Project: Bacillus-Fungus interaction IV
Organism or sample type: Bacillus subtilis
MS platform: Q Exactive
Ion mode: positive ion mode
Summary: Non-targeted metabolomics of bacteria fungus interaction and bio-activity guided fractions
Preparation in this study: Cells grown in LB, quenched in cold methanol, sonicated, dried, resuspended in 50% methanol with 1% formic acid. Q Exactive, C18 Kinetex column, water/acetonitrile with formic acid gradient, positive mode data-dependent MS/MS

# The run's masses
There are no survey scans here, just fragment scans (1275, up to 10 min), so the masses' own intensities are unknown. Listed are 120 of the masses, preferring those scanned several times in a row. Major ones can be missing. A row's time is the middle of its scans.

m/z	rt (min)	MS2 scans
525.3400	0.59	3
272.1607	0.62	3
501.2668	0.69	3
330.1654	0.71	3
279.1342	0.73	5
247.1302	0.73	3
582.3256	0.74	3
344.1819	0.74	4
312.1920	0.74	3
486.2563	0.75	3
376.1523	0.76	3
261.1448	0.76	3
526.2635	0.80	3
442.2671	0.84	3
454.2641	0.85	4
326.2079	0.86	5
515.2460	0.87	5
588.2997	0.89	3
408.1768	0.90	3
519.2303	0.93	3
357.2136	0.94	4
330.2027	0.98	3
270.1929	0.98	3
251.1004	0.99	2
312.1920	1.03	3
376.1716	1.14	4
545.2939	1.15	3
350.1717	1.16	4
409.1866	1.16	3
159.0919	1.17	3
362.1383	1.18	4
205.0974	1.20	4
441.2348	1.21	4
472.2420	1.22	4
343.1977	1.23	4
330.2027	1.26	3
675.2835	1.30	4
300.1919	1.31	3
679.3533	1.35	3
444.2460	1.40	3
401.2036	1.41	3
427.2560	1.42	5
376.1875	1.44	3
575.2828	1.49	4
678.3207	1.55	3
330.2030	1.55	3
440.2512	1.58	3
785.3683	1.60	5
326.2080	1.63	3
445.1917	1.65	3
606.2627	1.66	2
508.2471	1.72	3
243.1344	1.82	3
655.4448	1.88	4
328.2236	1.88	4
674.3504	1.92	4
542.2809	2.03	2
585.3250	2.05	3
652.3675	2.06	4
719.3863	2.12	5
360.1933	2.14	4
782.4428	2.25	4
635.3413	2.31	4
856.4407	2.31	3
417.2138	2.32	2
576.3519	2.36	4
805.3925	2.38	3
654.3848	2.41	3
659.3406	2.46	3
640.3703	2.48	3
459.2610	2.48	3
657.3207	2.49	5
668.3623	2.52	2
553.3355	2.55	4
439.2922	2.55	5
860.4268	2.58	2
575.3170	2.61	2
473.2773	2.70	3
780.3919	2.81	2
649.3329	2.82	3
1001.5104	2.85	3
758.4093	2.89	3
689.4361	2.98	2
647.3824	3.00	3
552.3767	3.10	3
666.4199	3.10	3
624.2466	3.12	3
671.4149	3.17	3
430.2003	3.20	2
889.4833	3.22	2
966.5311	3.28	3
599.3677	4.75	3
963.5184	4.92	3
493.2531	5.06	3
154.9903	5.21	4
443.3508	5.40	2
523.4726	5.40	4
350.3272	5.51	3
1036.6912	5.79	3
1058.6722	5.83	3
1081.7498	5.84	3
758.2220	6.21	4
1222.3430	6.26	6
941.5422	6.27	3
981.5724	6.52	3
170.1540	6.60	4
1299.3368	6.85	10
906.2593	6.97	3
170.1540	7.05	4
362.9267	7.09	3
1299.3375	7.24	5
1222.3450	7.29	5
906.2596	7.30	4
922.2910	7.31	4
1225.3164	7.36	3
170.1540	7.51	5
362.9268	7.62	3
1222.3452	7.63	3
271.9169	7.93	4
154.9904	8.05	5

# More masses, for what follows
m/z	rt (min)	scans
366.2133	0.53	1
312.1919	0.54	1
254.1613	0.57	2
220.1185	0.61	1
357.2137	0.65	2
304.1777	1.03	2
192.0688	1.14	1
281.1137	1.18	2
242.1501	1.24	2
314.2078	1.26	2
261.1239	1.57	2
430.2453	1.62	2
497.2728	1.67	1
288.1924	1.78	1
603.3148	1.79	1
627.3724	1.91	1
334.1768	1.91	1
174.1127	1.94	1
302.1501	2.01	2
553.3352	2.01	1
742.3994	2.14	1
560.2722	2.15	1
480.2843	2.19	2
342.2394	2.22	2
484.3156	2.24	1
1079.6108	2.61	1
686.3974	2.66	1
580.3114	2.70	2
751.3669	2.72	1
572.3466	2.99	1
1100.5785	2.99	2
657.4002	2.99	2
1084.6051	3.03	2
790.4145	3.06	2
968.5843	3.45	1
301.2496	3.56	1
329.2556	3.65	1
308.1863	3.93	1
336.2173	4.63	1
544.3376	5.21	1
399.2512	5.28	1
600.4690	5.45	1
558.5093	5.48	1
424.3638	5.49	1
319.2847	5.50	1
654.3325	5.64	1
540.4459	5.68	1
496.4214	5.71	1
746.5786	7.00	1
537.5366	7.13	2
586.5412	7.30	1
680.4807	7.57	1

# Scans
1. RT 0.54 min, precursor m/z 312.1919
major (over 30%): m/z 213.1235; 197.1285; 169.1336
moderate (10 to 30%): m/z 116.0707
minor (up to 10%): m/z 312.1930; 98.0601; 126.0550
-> Val-pro-pro, CC(C)C(N)C(=O)N1CCCC1C(=O)N1CCCC1C(=O)O or a close isomer (C15H25N3O4, [M+H]+).
Assigned peaks:
  98.0601 = C5H8NO+
  116.0707 = C5H10NO2+
  169.1336 = C9H17N2O+
  197.1285 = C10H17N2O2+
  213.1235 = C10H17N2O3+
  312.1930 = precursor

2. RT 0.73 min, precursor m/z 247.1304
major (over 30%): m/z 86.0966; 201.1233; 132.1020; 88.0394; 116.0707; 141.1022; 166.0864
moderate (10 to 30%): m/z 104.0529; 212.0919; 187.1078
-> [M+H]+ of C10H18N2O5. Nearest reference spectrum aspartylleucine, C(C(C)C)C(NC(=O)C(N)CC(=O)O)C(=O)O; the fit is partial, so an isomer is as likely.
Assigned peaks:
  86.0966 = C5H12N+
  88.0394 = C3H6NO2+
  116.0707 = C5H10NO2+
  132.1020 = C6H14NO2+
  141.1022 = C7H13N2O+
  166.0864 = C9H12NO2+
  187.1078 = C8H15N2O3+
  201.1233 = C9H17N2O3+
  212.0919 = C10H14NO4+

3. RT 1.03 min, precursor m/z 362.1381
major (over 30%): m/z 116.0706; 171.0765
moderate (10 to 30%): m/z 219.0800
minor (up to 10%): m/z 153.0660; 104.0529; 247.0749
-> [M+H]+ of C14H23N3O6S; a weak lead is Asp-Met-Pro, CSCCC(NC(=O)C(N)CC(=O)O)C(=O)N1CCCC1C(=O)O or something close to it.
Assigned peaks:
  104.0529 = C4H10NS+
  116.0706 = C5H10NO2+
  153.0660 = C7H9N2O2+
  171.0765 = C7H11N2O3+
  219.0800 = C8H15N2O3S+
  247.0749 = C9H15N2O4S+
Possible structures for C14H23N3O6S [M+H]+ (probability):
  Asp-Met-Pro, CSCCC(NC(=O)C(N)CC(=O)O)C(=O)N1CCCC1C(=O)O, p=0.41
  Met-Asp-Pro, CSCCC(N)C(=O)NC(CC(=O)O)C(=O)N1CCCC1C(=O)O, p=0.04
  not listed, p=0.55

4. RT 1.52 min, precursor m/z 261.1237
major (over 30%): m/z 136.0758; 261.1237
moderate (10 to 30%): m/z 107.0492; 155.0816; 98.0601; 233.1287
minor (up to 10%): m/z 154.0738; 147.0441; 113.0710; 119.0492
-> [M+H]+, C14H16N2O3, O=C1C(Cc2ccc(O)cc2)N=C(O)C2CCCN12, cyclo(tyrosyl-prolyl) [level 2] Isomers are not excluded.
Assigned peaks:
  98.0601 = C5H8NO+
  107.0492 = C7H7O+ hydroxybenzyl
  113.0710 = C5H9N2O+
  119.0492 = C8H7O+
  136.0758 = C8H10NO+ tyrosine immonium
  147.0441 = C9H7O2+
  155.0816 = C7H11N2O2+ (*C1N=C(O)C2CCCN2C1=O)
  233.1287 = C13H17N2O2+
  261.1237 = precursor

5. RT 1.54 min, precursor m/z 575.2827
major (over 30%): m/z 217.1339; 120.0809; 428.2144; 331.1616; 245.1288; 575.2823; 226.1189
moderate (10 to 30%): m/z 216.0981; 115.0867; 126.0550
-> [M+H]+ of C27H38N6O8; probably NC(=O)CCC(NC(=O)C1CCCN1C(=O)C1CCCN1C(=O)C(N)Cc1ccccc1)C(=O)NC(CO)C(=O)O or a near isomer.
Assigned peaks:
  115.0867 = C5H11N2O+
  120.0809 = C8H10N+
  126.0550 = C6H8NO2+
  216.0981 = C8H14N3O4+
  217.1339 = C13H17N2O+
  226.1189 = C10H16N3O3+
  245.1288 = C14H17N2O2+
  331.1616 = C13H23N4O6+
  428.2144 = C18H30N5O7+
  575.2823 = precursor

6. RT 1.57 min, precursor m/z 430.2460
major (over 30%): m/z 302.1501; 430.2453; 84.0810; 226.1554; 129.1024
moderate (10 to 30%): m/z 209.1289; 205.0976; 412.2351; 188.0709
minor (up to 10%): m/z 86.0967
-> [M+H]+ of C22H31N5O4; probably NCCCCC(N)C(=O)N1CCCC1C(=O)NC(Cc1c[nH]c2ccccc12)C(=O)O or a near isomer.
Assigned peaks:
  84.0810 = C5H10N+
  86.0967 = C5H12N+
  129.1024 = C6H13N2O+
  188.0709 = C11H10NO2+
  205.0976 = C11H13N2O2+
  209.1289 = C11H17N2O2+
  226.1554 = C11H20N3O2+
  302.1501 = C16H20N3O3+
  412.2351 = C22H30N5O3+
  430.2453 = precursor

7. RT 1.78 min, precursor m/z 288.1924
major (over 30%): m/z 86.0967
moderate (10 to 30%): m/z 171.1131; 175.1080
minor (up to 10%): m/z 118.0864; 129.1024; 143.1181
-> [M+H]+ of C13H25N3O4; a weak lead is Ile-Gly-Val, CCC(C)C(N)C(=O)NCC(=O)NC(C(=O)O)C(C)C or something close to it.
Assigned peaks:
  86.0967 = C5H12N+
  118.0864 = C5H12NO2+
  129.1024 = C6H13N2O+
  143.1181 = C7H15N2O+
  171.1131 = C8H15N2O2+
  175.1080 = C7H15N2O3+

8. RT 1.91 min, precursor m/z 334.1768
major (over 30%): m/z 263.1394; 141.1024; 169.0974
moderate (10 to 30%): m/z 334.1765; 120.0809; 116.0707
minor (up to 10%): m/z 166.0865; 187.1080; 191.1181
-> [M+H]+ of C17H23N3O4; probably Ala-Pro-Phe, CC(N)C(=O)N1CCCC1C(=O)NC(Cc1ccccc1)C(=O)O or a near isomer.
Assigned peaks:
  116.0707 = C5H10NO2+
  120.0809 = C8H10N+
  141.1024 = C7H13N2O+
  166.0865 = C9H12NO2+
  169.0974 = C8H13N2O2+
  187.1080 = C8H15N2O3+
  191.1181 = C11H15N2O+
  263.1394 = C14H19N2O3+
  334.1765 = precursor

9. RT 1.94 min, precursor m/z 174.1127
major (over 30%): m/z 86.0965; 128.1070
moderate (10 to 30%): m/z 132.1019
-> [M+H]+ of C8H15NO3; a weak lead is N-acetyl-l-leucine, CC(=O)NC(CC(C)C)C(=O)O or something close to it.
Assigned peaks:
  86.0965 = C5H12N+
  128.1070 = C7H14NO+
  132.1019 = C6H14NO2+

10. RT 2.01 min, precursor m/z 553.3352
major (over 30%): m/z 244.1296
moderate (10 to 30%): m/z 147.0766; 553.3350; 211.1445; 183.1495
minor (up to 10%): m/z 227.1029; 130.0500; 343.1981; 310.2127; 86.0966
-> [M+H]+ of C26H44N6O7; a weak lead is CC(C)CC(N)C(=O)N1CCCC1C(=O)NC(C(=O)N1CCCC1C(=O)NC(CCC(N)=O)C(=O)O)C(C)C or something close to it.
Assigned peaks:
  130.0500 = C5H8NO3+
  147.0766 = C5H11N2O3+
  183.1495 = C10H19N2O+
  211.1445 = C11H19N2O2+
  227.1029 = C10H15N2O4+
  244.1296 = C10H18N3O4+
  343.1981 = C15H27N4O5+
  553.3350 = precursor

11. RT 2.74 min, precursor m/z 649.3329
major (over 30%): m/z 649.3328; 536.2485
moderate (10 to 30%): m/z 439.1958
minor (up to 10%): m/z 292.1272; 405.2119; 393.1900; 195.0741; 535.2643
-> [M+Na]+ of C32H46N6O7; probably Isoleucine, L-prolyl-phenylalanyl-prolylglycyl-prolyl-, CCC(C)C(NC(=O)C1CCCN1C(=O)CNC(=O)C1CCCN1C(=O)C(Cc1ccccc1)NC(=O)C1CCCN1)C(=O)O or a near isomer. Likely class: Polypeptides.
Assigned peaks:
  195.0741 = C7H12N2NaO3+
  292.1272 = C12H19N3NaO4+
  649.3328 = precursor

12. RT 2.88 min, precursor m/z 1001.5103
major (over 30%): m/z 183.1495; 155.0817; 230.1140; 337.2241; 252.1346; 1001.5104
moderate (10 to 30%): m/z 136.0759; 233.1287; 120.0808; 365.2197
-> [M+H]+ of C50H68N10O12; a weak lead is CCC(C)C(NC(=O)C1CCCN1C(=O)CNC(=O)C1CCCN1C(=O)C(Cc1ccccc1)NC(=O)C1CCCN1C(=O)C(N)Cc1ccc(O)cc1)C(=O)N1CCCC1C(=O)NC(CC(N)=O)C(=O)O or something close to it.
Assigned peaks:
  120.0808 = C8H10N+
  136.0759 = C8H10NO+
  155.0817 = C7H11N2O2+
  183.1495 = C10H19N2O+
  233.1287 = C13H17N2O2+
  252.1346 = C12H18N3O3+
  1001.5104 = precursor
Possible structures for C50H68N10O12 [M+H]+ (probability):
  CCC(C)C(NC(=O)C1CCCN1C(=O)CNC(=O)C1CCCN1C(=O)C(Cc1ccccc1)NC(=O)C1CCCN1C(=O)C(N)Cc1ccc(O)cc1)C(=O)N1CCCC1C(=O)NC(CC(N)=O)C(=O)O, p=0.39
  not listed, p=0.61

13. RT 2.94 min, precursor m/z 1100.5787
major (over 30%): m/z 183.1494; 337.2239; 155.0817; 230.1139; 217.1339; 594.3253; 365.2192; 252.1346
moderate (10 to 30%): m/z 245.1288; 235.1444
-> [M+H]+ of C55H77N11O13; a weak lead is CCC(C)C(NC(=O)C1CCCN1C(=O)CNC(=O)C1CCCN1C(=O)C(Cc1ccccc1)NC(=O)C1CCCN1C(=O)C(Cc1ccc(O)cc1)NC(=O)C(N)C(C)C)C(=O)N1CCCC1C(=O)NC(CC(N)=O)C(=O)O or something close to it.
Assigned peaks:
  155.0817 = C7H11N2O2+
  183.1494 = C10H19N2O+
  217.1339 = C13H17N2O+
  230.1139 = C9H16N3O4+
  235.1444 = C13H19N2O2+
  245.1288 = C14H17N2O2+
  252.1346 = C12H18N3O3+
Possible structures for C55H77N11O13 [M+H]+ (probability):
  CCC(C)C(NC(=O)C1CCCN1C(=O)CNC(=O)C1CCCN1C(=O)C(Cc1ccccc1)NC(=O)C1CCCN1C(=O)C(Cc1ccc(O)cc1)NC(=O)C(N)C(C)C)C(=O)N1CCCC1C(=O)NC(CC(N)=O)C(=O)O, p=0.20
  not listed, p=0.80

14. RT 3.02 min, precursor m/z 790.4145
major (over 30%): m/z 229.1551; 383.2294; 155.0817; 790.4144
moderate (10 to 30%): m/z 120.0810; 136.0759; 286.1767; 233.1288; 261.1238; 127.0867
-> [M+H]+ of C41H55N7O9; probably CCC(C)C(NC(=O)C1CCCN1C(=O)CNC(=O)C1CCCN1C(=O)C(Cc1ccccc1)NC(=O)C1CCCN1C(=O)C(N)Cc1ccc(O)cc1)C(=O)O or a near isomer.
Assigned peaks:
  120.0810 = C8H10N+
  127.0867 = C6H11N2O+
  136.0759 = C8H10NO+
  155.0817 = C7H11N2O2+
  229.1551 = C11H21N2O3+
  233.1288 = C13H17N2O2+
  261.1238 = C14H17N2O3+
  790.4144 = precursor

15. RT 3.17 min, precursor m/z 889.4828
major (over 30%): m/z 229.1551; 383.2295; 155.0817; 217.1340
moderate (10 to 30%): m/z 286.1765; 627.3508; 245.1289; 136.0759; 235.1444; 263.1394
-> [M+H]+ of C46H64N8O10; a weak lead is CCC(C)C(NC(=O)C1CCCN1C(=O)CNC(=O)C1CCCN1C(=O)C(Cc1ccccc1)NC(=O)C1CCCN1C(=O)C(Cc1ccc(O)cc1)NC(=O)C(N)C(C)C)C(=O)O or something close to it.
Assigned peaks:
  136.0759 = C8H10NO+
  155.0817 = C7H11N2O2+
  217.1340 = C13H17N2O+
  229.1551 = C11H21N2O3+
  235.1444 = C13H19N2O2+
  245.1289 = C14H17N2O2+
  263.1394 = C14H19N2O3+
Possible structures for C46H64N8O10 [M+H]+ (probability):
  CCC(C)C(NC(=O)C1CCCN1C(=O)CNC(=O)C1CCCN1C(=O)C(Cc1ccccc1)NC(=O)C1CCCN1C(=O)C(Cc1ccc(O)cc1)NC(=O)C(N)C(C)C)C(=O)O, p=0.37
  CCC(C)C(NC(=O)C1CCCN1C(=O)CNC(=O)C1CCCN1C(=O)C(Cc1ccccc1)NC(=O)C1CCCN1C(=O)C(NC(=O)C(N)Cc1ccc(O)cc1)C(C)C)C(=O)O (in silico), p=0.03
  not listed, p=0.60

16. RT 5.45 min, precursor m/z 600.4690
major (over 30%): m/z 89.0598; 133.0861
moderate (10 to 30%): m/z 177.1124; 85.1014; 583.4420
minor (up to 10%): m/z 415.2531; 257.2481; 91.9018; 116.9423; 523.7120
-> [M+NH4]+ of C30H62O10; probably Polidocanol, CCCCCCCCCCCCOCCOCCOCCOCCOCCOCCOCCOCCOCCO or a near isomer.
Assigned peaks:
  85.1014 = C6H13+
  89.0598 = C4H9O2+
  133.0861 = C6H13O3+
  177.1124 = C8H17O4+
  257.2481 = C16H33O2+
  415.2531 = C18H39O10+
  583.4420 = C30H63O10+

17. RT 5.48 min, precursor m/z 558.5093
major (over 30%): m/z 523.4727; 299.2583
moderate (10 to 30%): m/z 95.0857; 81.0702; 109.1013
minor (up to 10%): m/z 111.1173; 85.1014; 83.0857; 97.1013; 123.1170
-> diacylglycerol; DG 15:0_15:0; C33H64O5; [M+NH4]+.
Assigned peaks:
  81.0702 = C6H9+
  83.0857 = C6H11+
  85.1014 = C6H13+
  95.0857 = C7H11+
  97.1013 = C7H13+
  109.1013 = C8H13+
  111.1173 = C8H15+
  123.1170 = C9H15+
  299.2583 = C18H35O3+
  523.4727 = C33H63O4+

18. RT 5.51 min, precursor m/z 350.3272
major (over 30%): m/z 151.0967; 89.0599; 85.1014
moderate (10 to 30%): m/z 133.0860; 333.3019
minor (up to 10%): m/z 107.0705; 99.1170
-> [M+NH4]+ of C19H40O4; a weak lead is 2-[2-(2-tridecoxyethoxy)ethoxy]ethanol, CCCCCCCCCCCCCOCCOCCOCCO or something close to it. Likely class: Organooxygen compounds.
Assigned peaks:
  85.1014 = C6H13+
  99.1170 = C7H15+
  107.0705 = C4H11O3+
  151.0967 = C6H15O4+
  333.3019 = C19H41O4+

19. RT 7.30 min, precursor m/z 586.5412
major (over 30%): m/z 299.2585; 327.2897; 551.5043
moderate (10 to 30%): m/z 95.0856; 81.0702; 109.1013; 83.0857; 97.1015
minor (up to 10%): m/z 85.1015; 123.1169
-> The fragments point to diacylglycerol: DG 15:0_17:0, C35H68O5, [M+NH4]+.
Assigned peaks:
  81.0702 = C6H9+
  83.0857 = C6H11+
  85.1015 = C6H13+
  95.0856 = C7H11+
  97.1015 = C7H13+
  109.1013 = C8H13+
  123.1169 = C9H15+
  299.2585 = C18H35O3+
  327.2897 = C20H39O3+
  551.5043 = C35H67O4+

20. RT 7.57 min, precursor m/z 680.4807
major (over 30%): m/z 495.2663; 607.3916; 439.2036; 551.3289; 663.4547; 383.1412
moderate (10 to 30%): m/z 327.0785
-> [M+NH4]+ of C42H63O4P, probably Tris(2,4-di-tert-butylphenyl)phosphate, CC(C)(C)c1ccc(OP(=O)(Oc2ccc(C(C)(C)C)cc2C(C)(C)C)Oc2ccc(C(C)(C)C)cc2C(C)(C)C)c(C(C)(C)C)c1.
Assigned peaks:
  327.0785 = C18H16O4P+
  383.1412 = C22H24O4P+
  439.2036 = C26H32O4P+
  495.2663 = C30H40O4P+
  551.3289 = C34H48O4P+
  607.3916 = C38H56O4P+
  663.4547 = C42H64O4P+
Possible structures for C42H63O4P [M+NH4]+ (probability):
  Tris(2,4-di-tert-butylphenyl)phosphate, CC(C)(C)c1ccc(OP(=O)(Oc2ccc(C(C)(C)C)cc2C(C)(C)C)Oc2ccc(C(C)(C)C)cc2C(C)(C)C)c(C(C)(C)C)c1, p=0.84
  not listed, p=0.16

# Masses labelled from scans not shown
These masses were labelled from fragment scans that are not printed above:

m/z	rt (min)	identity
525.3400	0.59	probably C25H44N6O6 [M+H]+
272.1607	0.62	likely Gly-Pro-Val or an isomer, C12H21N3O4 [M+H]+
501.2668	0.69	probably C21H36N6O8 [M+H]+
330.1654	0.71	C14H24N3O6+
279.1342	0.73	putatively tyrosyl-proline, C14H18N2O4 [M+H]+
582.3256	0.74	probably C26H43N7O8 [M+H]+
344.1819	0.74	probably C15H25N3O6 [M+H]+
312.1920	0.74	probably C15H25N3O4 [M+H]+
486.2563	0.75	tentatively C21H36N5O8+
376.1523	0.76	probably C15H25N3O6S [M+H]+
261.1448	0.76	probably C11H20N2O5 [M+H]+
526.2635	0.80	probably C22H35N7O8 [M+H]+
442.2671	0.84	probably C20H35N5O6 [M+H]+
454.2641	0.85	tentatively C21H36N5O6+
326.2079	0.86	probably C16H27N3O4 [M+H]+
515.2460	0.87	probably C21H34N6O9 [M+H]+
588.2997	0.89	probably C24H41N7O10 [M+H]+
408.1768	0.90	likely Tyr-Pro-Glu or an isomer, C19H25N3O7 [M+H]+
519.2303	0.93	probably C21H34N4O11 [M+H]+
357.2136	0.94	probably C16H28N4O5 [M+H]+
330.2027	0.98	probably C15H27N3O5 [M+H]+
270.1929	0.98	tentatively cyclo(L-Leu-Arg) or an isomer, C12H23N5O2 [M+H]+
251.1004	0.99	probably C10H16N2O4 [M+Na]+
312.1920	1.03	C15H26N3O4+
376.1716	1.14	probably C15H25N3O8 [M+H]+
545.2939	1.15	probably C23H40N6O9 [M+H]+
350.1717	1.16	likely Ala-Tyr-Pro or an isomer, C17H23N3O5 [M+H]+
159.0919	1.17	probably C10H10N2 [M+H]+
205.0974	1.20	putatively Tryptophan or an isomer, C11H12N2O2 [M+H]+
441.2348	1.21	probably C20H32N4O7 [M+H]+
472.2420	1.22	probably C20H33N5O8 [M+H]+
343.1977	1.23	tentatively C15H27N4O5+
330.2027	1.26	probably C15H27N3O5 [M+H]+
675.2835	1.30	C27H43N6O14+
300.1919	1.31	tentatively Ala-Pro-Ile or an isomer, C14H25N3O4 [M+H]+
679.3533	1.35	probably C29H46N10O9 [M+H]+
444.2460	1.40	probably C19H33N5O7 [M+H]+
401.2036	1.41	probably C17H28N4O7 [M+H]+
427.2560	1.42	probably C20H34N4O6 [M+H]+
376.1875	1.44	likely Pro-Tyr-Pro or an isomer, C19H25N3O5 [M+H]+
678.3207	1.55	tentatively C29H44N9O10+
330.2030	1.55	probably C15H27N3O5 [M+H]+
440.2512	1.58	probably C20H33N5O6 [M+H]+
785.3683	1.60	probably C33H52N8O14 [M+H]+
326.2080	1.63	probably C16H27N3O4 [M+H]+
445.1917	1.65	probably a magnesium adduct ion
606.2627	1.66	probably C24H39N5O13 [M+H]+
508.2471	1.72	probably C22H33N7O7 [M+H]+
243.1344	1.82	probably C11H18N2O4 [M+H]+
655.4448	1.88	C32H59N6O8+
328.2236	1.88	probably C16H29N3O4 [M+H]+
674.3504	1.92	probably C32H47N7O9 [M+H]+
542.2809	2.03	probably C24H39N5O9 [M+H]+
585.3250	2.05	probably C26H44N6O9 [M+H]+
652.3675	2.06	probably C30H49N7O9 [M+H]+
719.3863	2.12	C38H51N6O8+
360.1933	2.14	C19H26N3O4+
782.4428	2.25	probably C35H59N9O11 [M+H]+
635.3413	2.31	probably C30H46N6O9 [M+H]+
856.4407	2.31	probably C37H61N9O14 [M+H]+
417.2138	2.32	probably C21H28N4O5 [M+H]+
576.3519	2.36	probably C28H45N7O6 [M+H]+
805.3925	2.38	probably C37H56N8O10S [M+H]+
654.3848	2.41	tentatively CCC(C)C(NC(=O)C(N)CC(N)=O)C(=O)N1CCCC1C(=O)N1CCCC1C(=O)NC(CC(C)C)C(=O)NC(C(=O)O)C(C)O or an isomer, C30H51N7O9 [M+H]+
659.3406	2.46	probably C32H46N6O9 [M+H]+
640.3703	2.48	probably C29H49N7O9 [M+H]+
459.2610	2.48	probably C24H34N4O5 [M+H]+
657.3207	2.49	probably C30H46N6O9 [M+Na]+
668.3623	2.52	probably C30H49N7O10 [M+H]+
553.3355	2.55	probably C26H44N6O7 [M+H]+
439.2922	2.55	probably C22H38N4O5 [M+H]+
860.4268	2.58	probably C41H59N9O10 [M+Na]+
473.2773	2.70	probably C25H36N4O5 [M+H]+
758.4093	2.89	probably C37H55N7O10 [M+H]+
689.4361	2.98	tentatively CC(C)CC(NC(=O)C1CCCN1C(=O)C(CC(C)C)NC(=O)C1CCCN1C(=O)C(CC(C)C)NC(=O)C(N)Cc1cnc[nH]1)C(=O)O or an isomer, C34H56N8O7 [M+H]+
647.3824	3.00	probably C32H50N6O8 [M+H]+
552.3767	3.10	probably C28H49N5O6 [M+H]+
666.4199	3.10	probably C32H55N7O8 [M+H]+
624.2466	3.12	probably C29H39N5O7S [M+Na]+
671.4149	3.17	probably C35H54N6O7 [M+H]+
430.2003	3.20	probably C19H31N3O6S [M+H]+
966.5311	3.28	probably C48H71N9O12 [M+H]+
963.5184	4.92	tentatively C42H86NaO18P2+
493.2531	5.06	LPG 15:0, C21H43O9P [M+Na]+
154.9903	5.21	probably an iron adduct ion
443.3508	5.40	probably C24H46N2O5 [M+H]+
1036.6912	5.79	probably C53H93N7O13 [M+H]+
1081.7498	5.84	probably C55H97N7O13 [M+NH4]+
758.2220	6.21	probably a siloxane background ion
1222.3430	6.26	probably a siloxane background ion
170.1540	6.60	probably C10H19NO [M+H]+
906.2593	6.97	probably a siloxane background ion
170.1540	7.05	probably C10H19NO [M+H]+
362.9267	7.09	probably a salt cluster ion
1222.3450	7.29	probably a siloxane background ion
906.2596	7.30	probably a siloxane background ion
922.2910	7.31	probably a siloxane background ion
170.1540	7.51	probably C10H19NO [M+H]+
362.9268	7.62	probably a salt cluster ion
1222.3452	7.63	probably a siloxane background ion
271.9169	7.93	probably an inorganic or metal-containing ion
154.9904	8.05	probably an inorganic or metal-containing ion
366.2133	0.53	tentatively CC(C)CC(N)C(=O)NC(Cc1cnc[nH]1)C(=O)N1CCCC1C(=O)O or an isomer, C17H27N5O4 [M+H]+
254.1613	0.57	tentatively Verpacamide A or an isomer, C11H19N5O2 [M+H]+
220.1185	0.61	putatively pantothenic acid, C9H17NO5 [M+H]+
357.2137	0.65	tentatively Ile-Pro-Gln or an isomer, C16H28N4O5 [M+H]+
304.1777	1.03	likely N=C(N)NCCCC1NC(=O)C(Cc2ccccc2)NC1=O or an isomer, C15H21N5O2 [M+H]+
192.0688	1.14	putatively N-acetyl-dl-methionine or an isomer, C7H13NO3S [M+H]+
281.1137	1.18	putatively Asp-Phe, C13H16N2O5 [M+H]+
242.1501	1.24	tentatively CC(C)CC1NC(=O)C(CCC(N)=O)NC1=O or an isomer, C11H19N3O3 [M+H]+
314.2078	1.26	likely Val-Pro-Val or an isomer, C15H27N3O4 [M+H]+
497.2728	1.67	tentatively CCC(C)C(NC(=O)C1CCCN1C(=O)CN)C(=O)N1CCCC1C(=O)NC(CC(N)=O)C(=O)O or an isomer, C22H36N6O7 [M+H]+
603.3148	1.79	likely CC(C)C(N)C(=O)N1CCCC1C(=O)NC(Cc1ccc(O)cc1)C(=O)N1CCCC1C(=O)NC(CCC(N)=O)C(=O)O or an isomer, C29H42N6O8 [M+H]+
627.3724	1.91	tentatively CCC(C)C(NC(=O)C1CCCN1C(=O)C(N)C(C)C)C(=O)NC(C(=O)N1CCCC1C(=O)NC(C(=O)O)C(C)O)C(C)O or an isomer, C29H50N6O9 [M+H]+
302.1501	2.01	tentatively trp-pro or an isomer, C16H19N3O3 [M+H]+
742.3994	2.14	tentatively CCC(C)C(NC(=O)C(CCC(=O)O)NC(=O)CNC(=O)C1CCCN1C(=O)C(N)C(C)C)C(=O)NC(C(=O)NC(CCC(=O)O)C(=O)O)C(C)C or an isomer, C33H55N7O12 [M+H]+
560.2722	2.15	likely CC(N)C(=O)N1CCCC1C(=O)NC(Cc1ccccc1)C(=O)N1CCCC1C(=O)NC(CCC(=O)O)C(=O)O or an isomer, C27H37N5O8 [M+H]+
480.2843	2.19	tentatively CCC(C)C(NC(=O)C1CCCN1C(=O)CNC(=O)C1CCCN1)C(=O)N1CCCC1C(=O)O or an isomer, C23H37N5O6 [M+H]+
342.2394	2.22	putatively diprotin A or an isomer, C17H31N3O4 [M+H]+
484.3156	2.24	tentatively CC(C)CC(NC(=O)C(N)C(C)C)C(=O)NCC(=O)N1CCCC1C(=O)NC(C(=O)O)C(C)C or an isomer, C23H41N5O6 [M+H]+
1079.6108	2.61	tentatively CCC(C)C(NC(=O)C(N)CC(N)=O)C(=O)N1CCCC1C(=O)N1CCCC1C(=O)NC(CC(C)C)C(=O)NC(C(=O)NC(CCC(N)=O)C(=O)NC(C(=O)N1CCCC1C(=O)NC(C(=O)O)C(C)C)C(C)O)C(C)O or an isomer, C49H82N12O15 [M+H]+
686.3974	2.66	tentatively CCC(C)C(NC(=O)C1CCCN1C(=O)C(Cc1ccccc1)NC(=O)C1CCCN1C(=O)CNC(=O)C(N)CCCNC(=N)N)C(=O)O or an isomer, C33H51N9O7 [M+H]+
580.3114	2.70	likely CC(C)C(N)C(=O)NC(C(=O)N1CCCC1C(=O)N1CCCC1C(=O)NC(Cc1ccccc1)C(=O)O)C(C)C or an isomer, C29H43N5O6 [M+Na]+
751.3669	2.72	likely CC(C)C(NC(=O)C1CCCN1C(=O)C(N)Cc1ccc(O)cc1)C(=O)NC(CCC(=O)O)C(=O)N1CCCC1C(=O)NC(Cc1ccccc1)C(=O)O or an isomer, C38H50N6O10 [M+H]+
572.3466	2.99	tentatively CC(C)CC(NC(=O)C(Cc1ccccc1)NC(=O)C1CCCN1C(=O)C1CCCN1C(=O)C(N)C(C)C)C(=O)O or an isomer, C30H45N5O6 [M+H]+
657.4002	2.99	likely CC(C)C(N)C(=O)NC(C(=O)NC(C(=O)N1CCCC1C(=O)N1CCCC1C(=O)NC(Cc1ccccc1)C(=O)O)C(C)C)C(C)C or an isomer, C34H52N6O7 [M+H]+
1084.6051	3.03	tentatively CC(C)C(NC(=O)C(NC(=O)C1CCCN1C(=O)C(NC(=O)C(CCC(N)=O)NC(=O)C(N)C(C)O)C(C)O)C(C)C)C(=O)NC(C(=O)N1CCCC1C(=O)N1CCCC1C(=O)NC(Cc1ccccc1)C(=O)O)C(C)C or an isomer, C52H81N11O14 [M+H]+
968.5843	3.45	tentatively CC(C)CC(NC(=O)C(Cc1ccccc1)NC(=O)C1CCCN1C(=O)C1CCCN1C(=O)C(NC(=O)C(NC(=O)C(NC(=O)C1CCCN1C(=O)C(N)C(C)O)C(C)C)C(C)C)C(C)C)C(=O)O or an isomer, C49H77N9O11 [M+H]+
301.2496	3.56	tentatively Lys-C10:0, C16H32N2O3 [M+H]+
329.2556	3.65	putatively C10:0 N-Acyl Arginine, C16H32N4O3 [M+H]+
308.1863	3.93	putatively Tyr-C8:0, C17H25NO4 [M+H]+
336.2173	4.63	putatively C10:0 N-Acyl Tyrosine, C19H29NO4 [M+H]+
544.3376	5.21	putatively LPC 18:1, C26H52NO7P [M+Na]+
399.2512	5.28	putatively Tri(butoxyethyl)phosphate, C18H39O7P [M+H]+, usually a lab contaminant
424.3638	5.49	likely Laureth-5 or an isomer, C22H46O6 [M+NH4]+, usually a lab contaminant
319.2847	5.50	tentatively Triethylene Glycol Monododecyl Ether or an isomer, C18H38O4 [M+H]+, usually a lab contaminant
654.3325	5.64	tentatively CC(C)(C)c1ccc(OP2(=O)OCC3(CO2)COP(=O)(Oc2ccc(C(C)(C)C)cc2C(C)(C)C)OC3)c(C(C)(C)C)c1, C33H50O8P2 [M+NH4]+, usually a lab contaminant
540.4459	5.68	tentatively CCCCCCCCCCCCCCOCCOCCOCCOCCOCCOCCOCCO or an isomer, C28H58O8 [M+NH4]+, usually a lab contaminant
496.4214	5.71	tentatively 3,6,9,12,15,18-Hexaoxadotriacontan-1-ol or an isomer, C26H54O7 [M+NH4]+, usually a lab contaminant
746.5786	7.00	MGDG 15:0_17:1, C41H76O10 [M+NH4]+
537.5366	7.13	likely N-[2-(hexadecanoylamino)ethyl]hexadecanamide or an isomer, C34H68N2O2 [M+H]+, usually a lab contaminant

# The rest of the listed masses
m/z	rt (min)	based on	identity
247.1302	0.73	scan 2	tentatively aspartylleucine or an isomer, C10H18N2O5 [M+H]+
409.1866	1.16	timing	probably [2M+H]+ of the molecule that gives 205.0974 (putatively Tryptophan or an isomer)
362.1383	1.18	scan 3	tentatively Asp-Met-Pro or an isomer, C14H23N3O6S [M+H]+
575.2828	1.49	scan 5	likely NC(=O)CCC(NC(=O)C1CCCN1C(=O)C1CCCN1C(=O)C(N)Cc1ccccc1)C(=O)NC(CO)C(=O)O or an isomer, C27H38N6O8 [M+H]+
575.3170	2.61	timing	probably [M+Na]+ of the molecule that gives 553.3355 (C26H44N6O7)
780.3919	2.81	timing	probably [M+Na]+ of the molecule that gives 758.4093 (C37H55N7O10)
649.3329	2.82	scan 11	likely Isoleucine, L-prolyl-phenylalanyl-prolylglycyl-prolyl- or an isomer, C32H46N6O7 [M+Na]+
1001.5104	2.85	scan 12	tentatively CCC(C)C(NC(=O)C1CCCN1C(=O)CNC(=O)C1CCCN1C(=O)C(Cc1ccccc1)NC(=O)C1CCCN1C(=O)C(N)Cc1ccc(O)cc1)C(=O)N1CCCC1C(=O)NC(CC(N)=O)C(=O)O or an isomer, C50H68N10O12 [M+H]+
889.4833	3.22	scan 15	tentatively CCC(C)C(NC(=O)C1CCCN1C(=O)CNC(=O)C1CCCN1C(=O)C(Cc1ccccc1)NC(=O)C1CCCN1C(=O)C(Cc1ccc(O)cc1)NC(=O)C(N)C(C)C)C(=O)O or an isomer, C46H64N8O10 [M+H]+
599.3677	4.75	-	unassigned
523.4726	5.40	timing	probably [M+H-H2O]+ of the molecule that gives 558.5093 (DG 15:0_15:0)
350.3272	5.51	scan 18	tentatively 2-[2-(2-tridecoxyethoxy)ethoxy]ethanol or an isomer, C19H40O4 [M+NH4]+, usually a lab contaminant
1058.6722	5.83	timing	probably [M+Na]+ of the molecule that gives 1036.6912 (C53H93N7O13)
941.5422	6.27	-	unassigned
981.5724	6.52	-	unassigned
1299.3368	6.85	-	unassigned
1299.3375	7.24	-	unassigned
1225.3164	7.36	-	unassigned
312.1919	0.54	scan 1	Val-pro-pro or an isomer, C15H25N3O4 [M+H]+
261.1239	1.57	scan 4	putatively cyclo(tyrosyl-prolyl), C14H16N2O3 [M+H]+
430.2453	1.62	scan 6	likely NCCCCC(N)C(=O)N1CCCC1C(=O)NC(Cc1c[nH]c2ccccc12)C(=O)O or an isomer, C22H31N5O4 [M+H]+
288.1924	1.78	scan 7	tentatively Ile-Gly-Val or an isomer, C13H25N3O4 [M+H]+
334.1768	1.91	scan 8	likely Ala-Pro-Phe or an isomer, C17H23N3O4 [M+H]+
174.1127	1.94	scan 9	tentatively N-acetyl-l-leucine or an isomer, C8H15NO3 [M+H]+
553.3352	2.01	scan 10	tentatively CC(C)CC(N)C(=O)N1CCCC1C(=O)NC(C(=O)N1CCCC1C(=O)NC(CCC(N)=O)C(=O)O)C(C)C or an isomer, C26H44N6O7 [M+H]+
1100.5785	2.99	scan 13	tentatively CCC(C)C(NC(=O)C1CCCN1C(=O)CNC(=O)C1CCCN1C(=O)C(Cc1ccccc1)NC(=O)C1CCCN1C(=O)C(Cc1ccc(O)cc1)NC(=O)C(N)C(C)C)C(=O)N1CCCC1C(=O)NC(CC(N)=O)C(=O)O or an isomer, C55H77N11O13 [M+H]+
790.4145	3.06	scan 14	likely CCC(C)C(NC(=O)C1CCCN1C(=O)CNC(=O)C1CCCN1C(=O)C(Cc1ccccc1)NC(=O)C1CCCN1C(=O)C(N)Cc1ccc(O)cc1)C(=O)O or an isomer, C41H55N7O9 [M+H]+
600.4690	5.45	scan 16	likely Polidocanol or an isomer, C30H62O10 [M+NH4]+, usually a lab contaminant
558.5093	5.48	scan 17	DG 15:0_15:0, C33H64O5 [M+NH4]+
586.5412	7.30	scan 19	DG 15:0_17:0, C35H68O5 [M+NH4]+
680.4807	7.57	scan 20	likely Tris(2,4-di-tert-butylphenyl)phosphate, C42H63O4P [M+NH4]+, usually a lab contaminant

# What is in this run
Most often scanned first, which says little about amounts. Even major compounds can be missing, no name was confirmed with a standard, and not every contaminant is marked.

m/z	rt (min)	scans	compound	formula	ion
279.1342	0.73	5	putatively tyrosyl-proline	C14H18N2O4	[M+H]+
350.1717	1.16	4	likely Ala-Tyr-Pro or an isomer	C17H23N3O5	[M+H]+
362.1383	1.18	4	tentatively Asp-Met-Pro or an isomer	C14H23N3O6S	[M+H]+
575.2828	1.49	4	likely NC(=O)CCC(NC(=O)C1CCCN1C(=O)C1CCCN1C(=O)C(N)Cc1ccccc1)C(=O)NC(CO)C(=O)O or an isomer	C27H38N6O8	[M+H]+
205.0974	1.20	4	putatively Tryptophan or an isomer	C11H12N2O2	[M+H]+
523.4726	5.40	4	DG 15:0_15:0	C33H64O5	probably [M+H-H2O]+
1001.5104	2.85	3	tentatively CCC(C)C(NC(=O)C1CCCN1C(=O)CNC(=O)C1CCCN1C(=O)C(Cc1ccccc1)NC(=O)C1CCCN1C(=O)C(N)Cc1ccc(O)cc1)C(=O)N1CCCC1C(=O)NC(CC(N)=O)C(=O)O or an isomer	C50H68N10O12	[M+H]+
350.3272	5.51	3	tentatively 2-[2-(2-tridecoxyethoxy)ethoxy]ethanol or an isomer, usually a lab contaminant	C19H40O4	[M+NH4]+
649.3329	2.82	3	likely Isoleucine, L-prolyl-phenylalanyl-prolylglycyl-prolyl- or an isomer	C32H46N6O7	[M+Na]+
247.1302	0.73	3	tentatively aspartylleucine or an isomer	C10H18N2O5	[M+H]+
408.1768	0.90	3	likely Tyr-Pro-Glu or an isomer	C19H25N3O7	[M+H]+
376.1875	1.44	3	likely Pro-Tyr-Pro or an isomer	C19H25N3O5	[M+H]+
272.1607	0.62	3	likely Gly-Pro-Val or an isomer	C12H21N3O4	[M+H]+
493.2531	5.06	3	LPG 15:0	C21H43O9P	[M+Na]+
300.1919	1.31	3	tentatively Ala-Pro-Ile or an isomer	C14H25N3O4	[M+H]+
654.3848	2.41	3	tentatively CCC(C)C(NC(=O)C(N)CC(N)=O)C(=O)N1CCCC1C(=O)N1CCCC1C(=O)NC(CC(C)C)C(=O)NC(C(=O)O)C(C)O or an isomer	C30H51N7O9	[M+H]+
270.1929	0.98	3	tentatively cyclo(L-Leu-Arg) or an isomer	C12H23N5O2	[M+H]+
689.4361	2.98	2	tentatively CC(C)CC(NC(=O)C1CCCN1C(=O)C(CC(C)C)NC(=O)C1CCCN1C(=O)C(CC(C)C)NC(=O)C(N)Cc1cnc[nH]1)C(=O)O or an isomer	C34H56N8O7	[M+H]+
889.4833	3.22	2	tentatively CCC(C)C(NC(=O)C1CCCN1C(=O)CNC(=O)C1CCCN1C(=O)C(Cc1ccccc1)NC(=O)C1CCCN1C(=O)C(Cc1ccc(O)cc1)NC(=O)C(N)C(C)C)C(=O)O or an isomer	C46H64N8O10	[M+H]+
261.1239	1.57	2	putatively cyclo(tyrosyl-prolyl)	C14H16N2O3	[M+H]+
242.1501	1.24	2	tentatively CC(C)CC1NC(=O)C(CCC(N)=O)NC1=O or an isomer	C11H19N3O3	[M+H]+
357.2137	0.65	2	tentatively Ile-Pro-Gln or an isomer	C16H28N4O5	[M+H]+
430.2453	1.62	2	likely NCCCCC(N)C(=O)N1CCCC1C(=O)NC(Cc1c[nH]c2ccccc12)C(=O)O or an isomer	C22H31N5O4	[M+H]+
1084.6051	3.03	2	tentatively CC(C)C(NC(=O)C(NC(=O)C1CCCN1C(=O)C(NC(=O)C(CCC(N)=O)NC(=O)C(N)C(C)O)C(C)O)C(C)C)C(=O)NC(C(=O)N1CCCC1C(=O)N1CCCC1C(=O)NC(Cc1ccccc1)C(=O)O)C(C)C or an isomer	C52H81N11O14	[M+H]+
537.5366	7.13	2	likely N-[2-(hexadecanoylamino)ethyl]hexadecanamide or an isomer, usually a lab contaminant	C34H68N2O2	[M+H]+
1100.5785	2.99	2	tentatively CCC(C)C(NC(=O)C1CCCN1C(=O)CNC(=O)C1CCCN1C(=O)C(Cc1ccccc1)NC(=O)C1CCCN1C(=O)C(Cc1ccc(O)cc1)NC(=O)C(N)C(C)C)C(=O)N1CCCC1C(=O)NC(CC(N)=O)C(=O)O or an isomer	C55H77N11O13	[M+H]+
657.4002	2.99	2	likely CC(C)C(N)C(=O)NC(C(=O)NC(C(=O)N1CCCC1C(=O)N1CCCC1C(=O)NC(Cc1ccccc1)C(=O)O)C(C)C)C(C)C or an isomer	C34H52N6O7	[M+H]+
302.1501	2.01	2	tentatively trp-pro or an isomer	C16H19N3O3	[M+H]+
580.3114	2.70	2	likely CC(C)C(N)C(=O)NC(C(=O)N1CCCC1C(=O)N1CCCC1C(=O)NC(Cc1ccccc1)C(=O)O)C(C)C or an isomer	C29H43N5O6	[M+Na]+
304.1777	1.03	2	likely N=C(N)NCCCC1NC(=O)C(Cc2ccccc2)NC1=O or an isomer	C15H21N5O2	[M+H]+
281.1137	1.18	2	putatively Asp-Phe	C13H16N2O5	[M+H]+
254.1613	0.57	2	tentatively Verpacamide A or an isomer	C11H19N5O2	[M+H]+
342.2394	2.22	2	putatively diprotin A or an isomer	C17H31N3O4	[M+H]+
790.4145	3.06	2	likely CCC(C)C(NC(=O)C1CCCN1C(=O)CNC(=O)C1CCCN1C(=O)C(Cc1ccccc1)NC(=O)C1CCCN1C(=O)C(N)Cc1ccc(O)cc1)C(=O)O or an isomer	C41H55N7O9	[M+H]+
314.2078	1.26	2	likely Val-Pro-Val or an isomer	C15H27N3O4	[M+H]+
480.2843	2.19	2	tentatively CCC(C)C(NC(=O)C1CCCN1C(=O)CNC(=O)C1CCCN1)C(=O)N1CCCC1C(=O)O or an isomer	C23H37N5O6	[M+H]+
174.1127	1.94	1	tentatively N-acetyl-l-leucine or an isomer	C8H15NO3	[M+H]+
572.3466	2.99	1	tentatively CC(C)CC(NC(=O)C(Cc1ccccc1)NC(=O)C1CCCN1C(=O)C1CCCN1C(=O)C(N)C(C)C)C(=O)O or an isomer	C30H45N5O6	[M+H]+
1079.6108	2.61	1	tentatively CCC(C)C(NC(=O)C(N)CC(N)=O)C(=O)N1CCCC1C(=O)N1CCCC1C(=O)NC(CC(C)C)C(=O)NC(C(=O)NC(CCC(N)=O)C(=O)NC(C(=O)N1CCCC1C(=O)NC(C(=O)O)C(C)C)C(C)O)C(C)O or an isomer	C49H82N12O15	[M+H]+
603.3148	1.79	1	likely CC(C)C(N)C(=O)N1CCCC1C(=O)NC(Cc1ccc(O)cc1)C(=O)N1CCCC1C(=O)NC(CCC(N)=O)C(=O)O or an isomer	C29H42N6O8	[M+H]+
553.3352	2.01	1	tentatively CC(C)CC(N)C(=O)N1CCCC1C(=O)NC(C(=O)N1CCCC1C(=O)NC(CCC(N)=O)C(=O)O)C(C)C or an isomer	C26H44N6O7	[M+H]+
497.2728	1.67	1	tentatively CCC(C)C(NC(=O)C1CCCN1C(=O)CN)C(=O)N1CCCC1C(=O)NC(CC(N)=O)C(=O)O or an isomer	C22H36N6O7	[M+H]+
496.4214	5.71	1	tentatively 3,6,9,12,15,18-Hexaoxadotriacontan-1-ol or an isomer, usually a lab contaminant	C26H54O7	[M+NH4]+
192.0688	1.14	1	putatively N-acetyl-dl-methionine or an isomer	C7H13NO3S	[M+H]+
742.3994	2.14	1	tentatively CCC(C)C(NC(=O)C(CCC(=O)O)NC(=O)CNC(=O)C1CCCN1C(=O)C(N)C(C)C)C(=O)NC(C(=O)NC(CCC(=O)O)C(=O)O)C(C)C or an isomer	C33H55N7O12	[M+H]+
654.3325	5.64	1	tentatively CC(C)(C)c1ccc(OP2(=O)OCC3(CO2)COP(=O)(Oc2ccc(C(C)(C)C)cc2C(C)(C)C)OC3)c(C(C)(C)C)c1, usually a lab contaminant	C33H50O8P2	[M+NH4]+
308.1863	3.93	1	putatively Tyr-C8:0	C17H25NO4	[M+H]+
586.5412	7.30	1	DG 15:0_17:0	C35H68O5	[M+NH4]+
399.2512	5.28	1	putatively Tri(butoxyethyl)phosphate, usually a lab contaminant	C18H39O7P	[M+H]+
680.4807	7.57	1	likely Tris(2,4-di-tert-butylphenyl)phosphate, usually a lab contaminant	C42H63O4P	[M+NH4]+
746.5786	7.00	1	MGDG 15:0_17:1	C41H76O10	[M+NH4]+
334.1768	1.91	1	likely Ala-Pro-Phe or an isomer	C17H23N3O4	[M+H]+
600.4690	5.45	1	likely Polidocanol or an isomer, usually a lab contaminant	C30H62O10	[M+NH4]+
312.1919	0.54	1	Val-pro-pro or an isomer	C15H25N3O4	[M+H]+
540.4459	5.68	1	tentatively CCCCCCCCCCCCCCOCCOCCOCCOCCOCCOCCOCCO or an isomer, usually a lab contaminant	C28H58O8	[M+NH4]+
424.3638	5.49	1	likely Laureth-5 or an isomer, usually a lab contaminant	C22H46O6	[M+NH4]+
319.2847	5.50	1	tentatively Triethylene Glycol Monododecyl Ether or an isomer, usually a lab contaminant	C18H38O4	[M+H]+
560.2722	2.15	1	likely CC(N)C(=O)N1CCCC1C(=O)NC(Cc1ccccc1)C(=O)N1CCCC1C(=O)NC(CCC(=O)O)C(=O)O or an isomer	C27H37N5O8	[M+H]+
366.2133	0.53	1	tentatively CC(C)CC(N)C(=O)NC(Cc1cnc[nH]1)C(=O)N1CCCC1C(=O)O or an isomer	C17H27N5O4	[M+H]+
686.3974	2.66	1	tentatively CCC(C)C(NC(=O)C1CCCN1C(=O)C(Cc1ccccc1)NC(=O)C1CCCN1C(=O)CNC(=O)C(N)CCCNC(=N)N)C(=O)O or an isomer	C33H51N9O7	[M+H]+
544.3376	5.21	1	putatively LPC 18:1	C26H52NO7P	[M+Na]+
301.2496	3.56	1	tentatively Lys-C10:0	C16H32N2O3	[M+H]+
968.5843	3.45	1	tentatively CC(C)CC(NC(=O)C(Cc1ccccc1)NC(=O)C1CCCN1C(=O)C1CCCN1C(=O)C(NC(=O)C(NC(=O)C(NC(=O)C1CCCN1C(=O)C(N)C(C)O)C(C)C)C(C)C)C(C)C)C(=O)O or an isomer	C49H77N9O11	[M+H]+
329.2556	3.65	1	putatively C10:0 N-Acyl Arginine	C16H32N4O3	[M+H]+
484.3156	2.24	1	tentatively CC(C)CC(NC(=O)C(N)C(C)C)C(=O)NCC(=O)N1CCCC1C(=O)NC(C(=O)O)C(C)C or an isomer	C23H41N5O6	[M+H]+
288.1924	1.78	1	tentatively Ile-Gly-Val or an isomer	C13H25N3O4	[M+H]+
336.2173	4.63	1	putatively C10:0 N-Acyl Tyrosine	C19H29NO4	[M+H]+
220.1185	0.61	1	putatively pantothenic acid	C9H17NO5	[M+H]+
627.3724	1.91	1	tentatively CCC(C)C(NC(=O)C1CCCN1C(=O)C(N)C(C)C)C(=O)NC(C(=O)N1CCCC1C(=O)NC(C(=O)O)C(C)O)C(C)O or an isomer	C29H50N6O9	[M+H]+
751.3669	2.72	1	likely CC(C)C(NC(=O)C1CCCN1C(=O)C(N)Cc1ccc(O)cc1)C(=O)NC(CCC(=O)O)C(=O)N1CCCC1C(=O)NC(Cc1ccccc1)C(=O)O or an isomer	C38H50N6O10	[M+H]+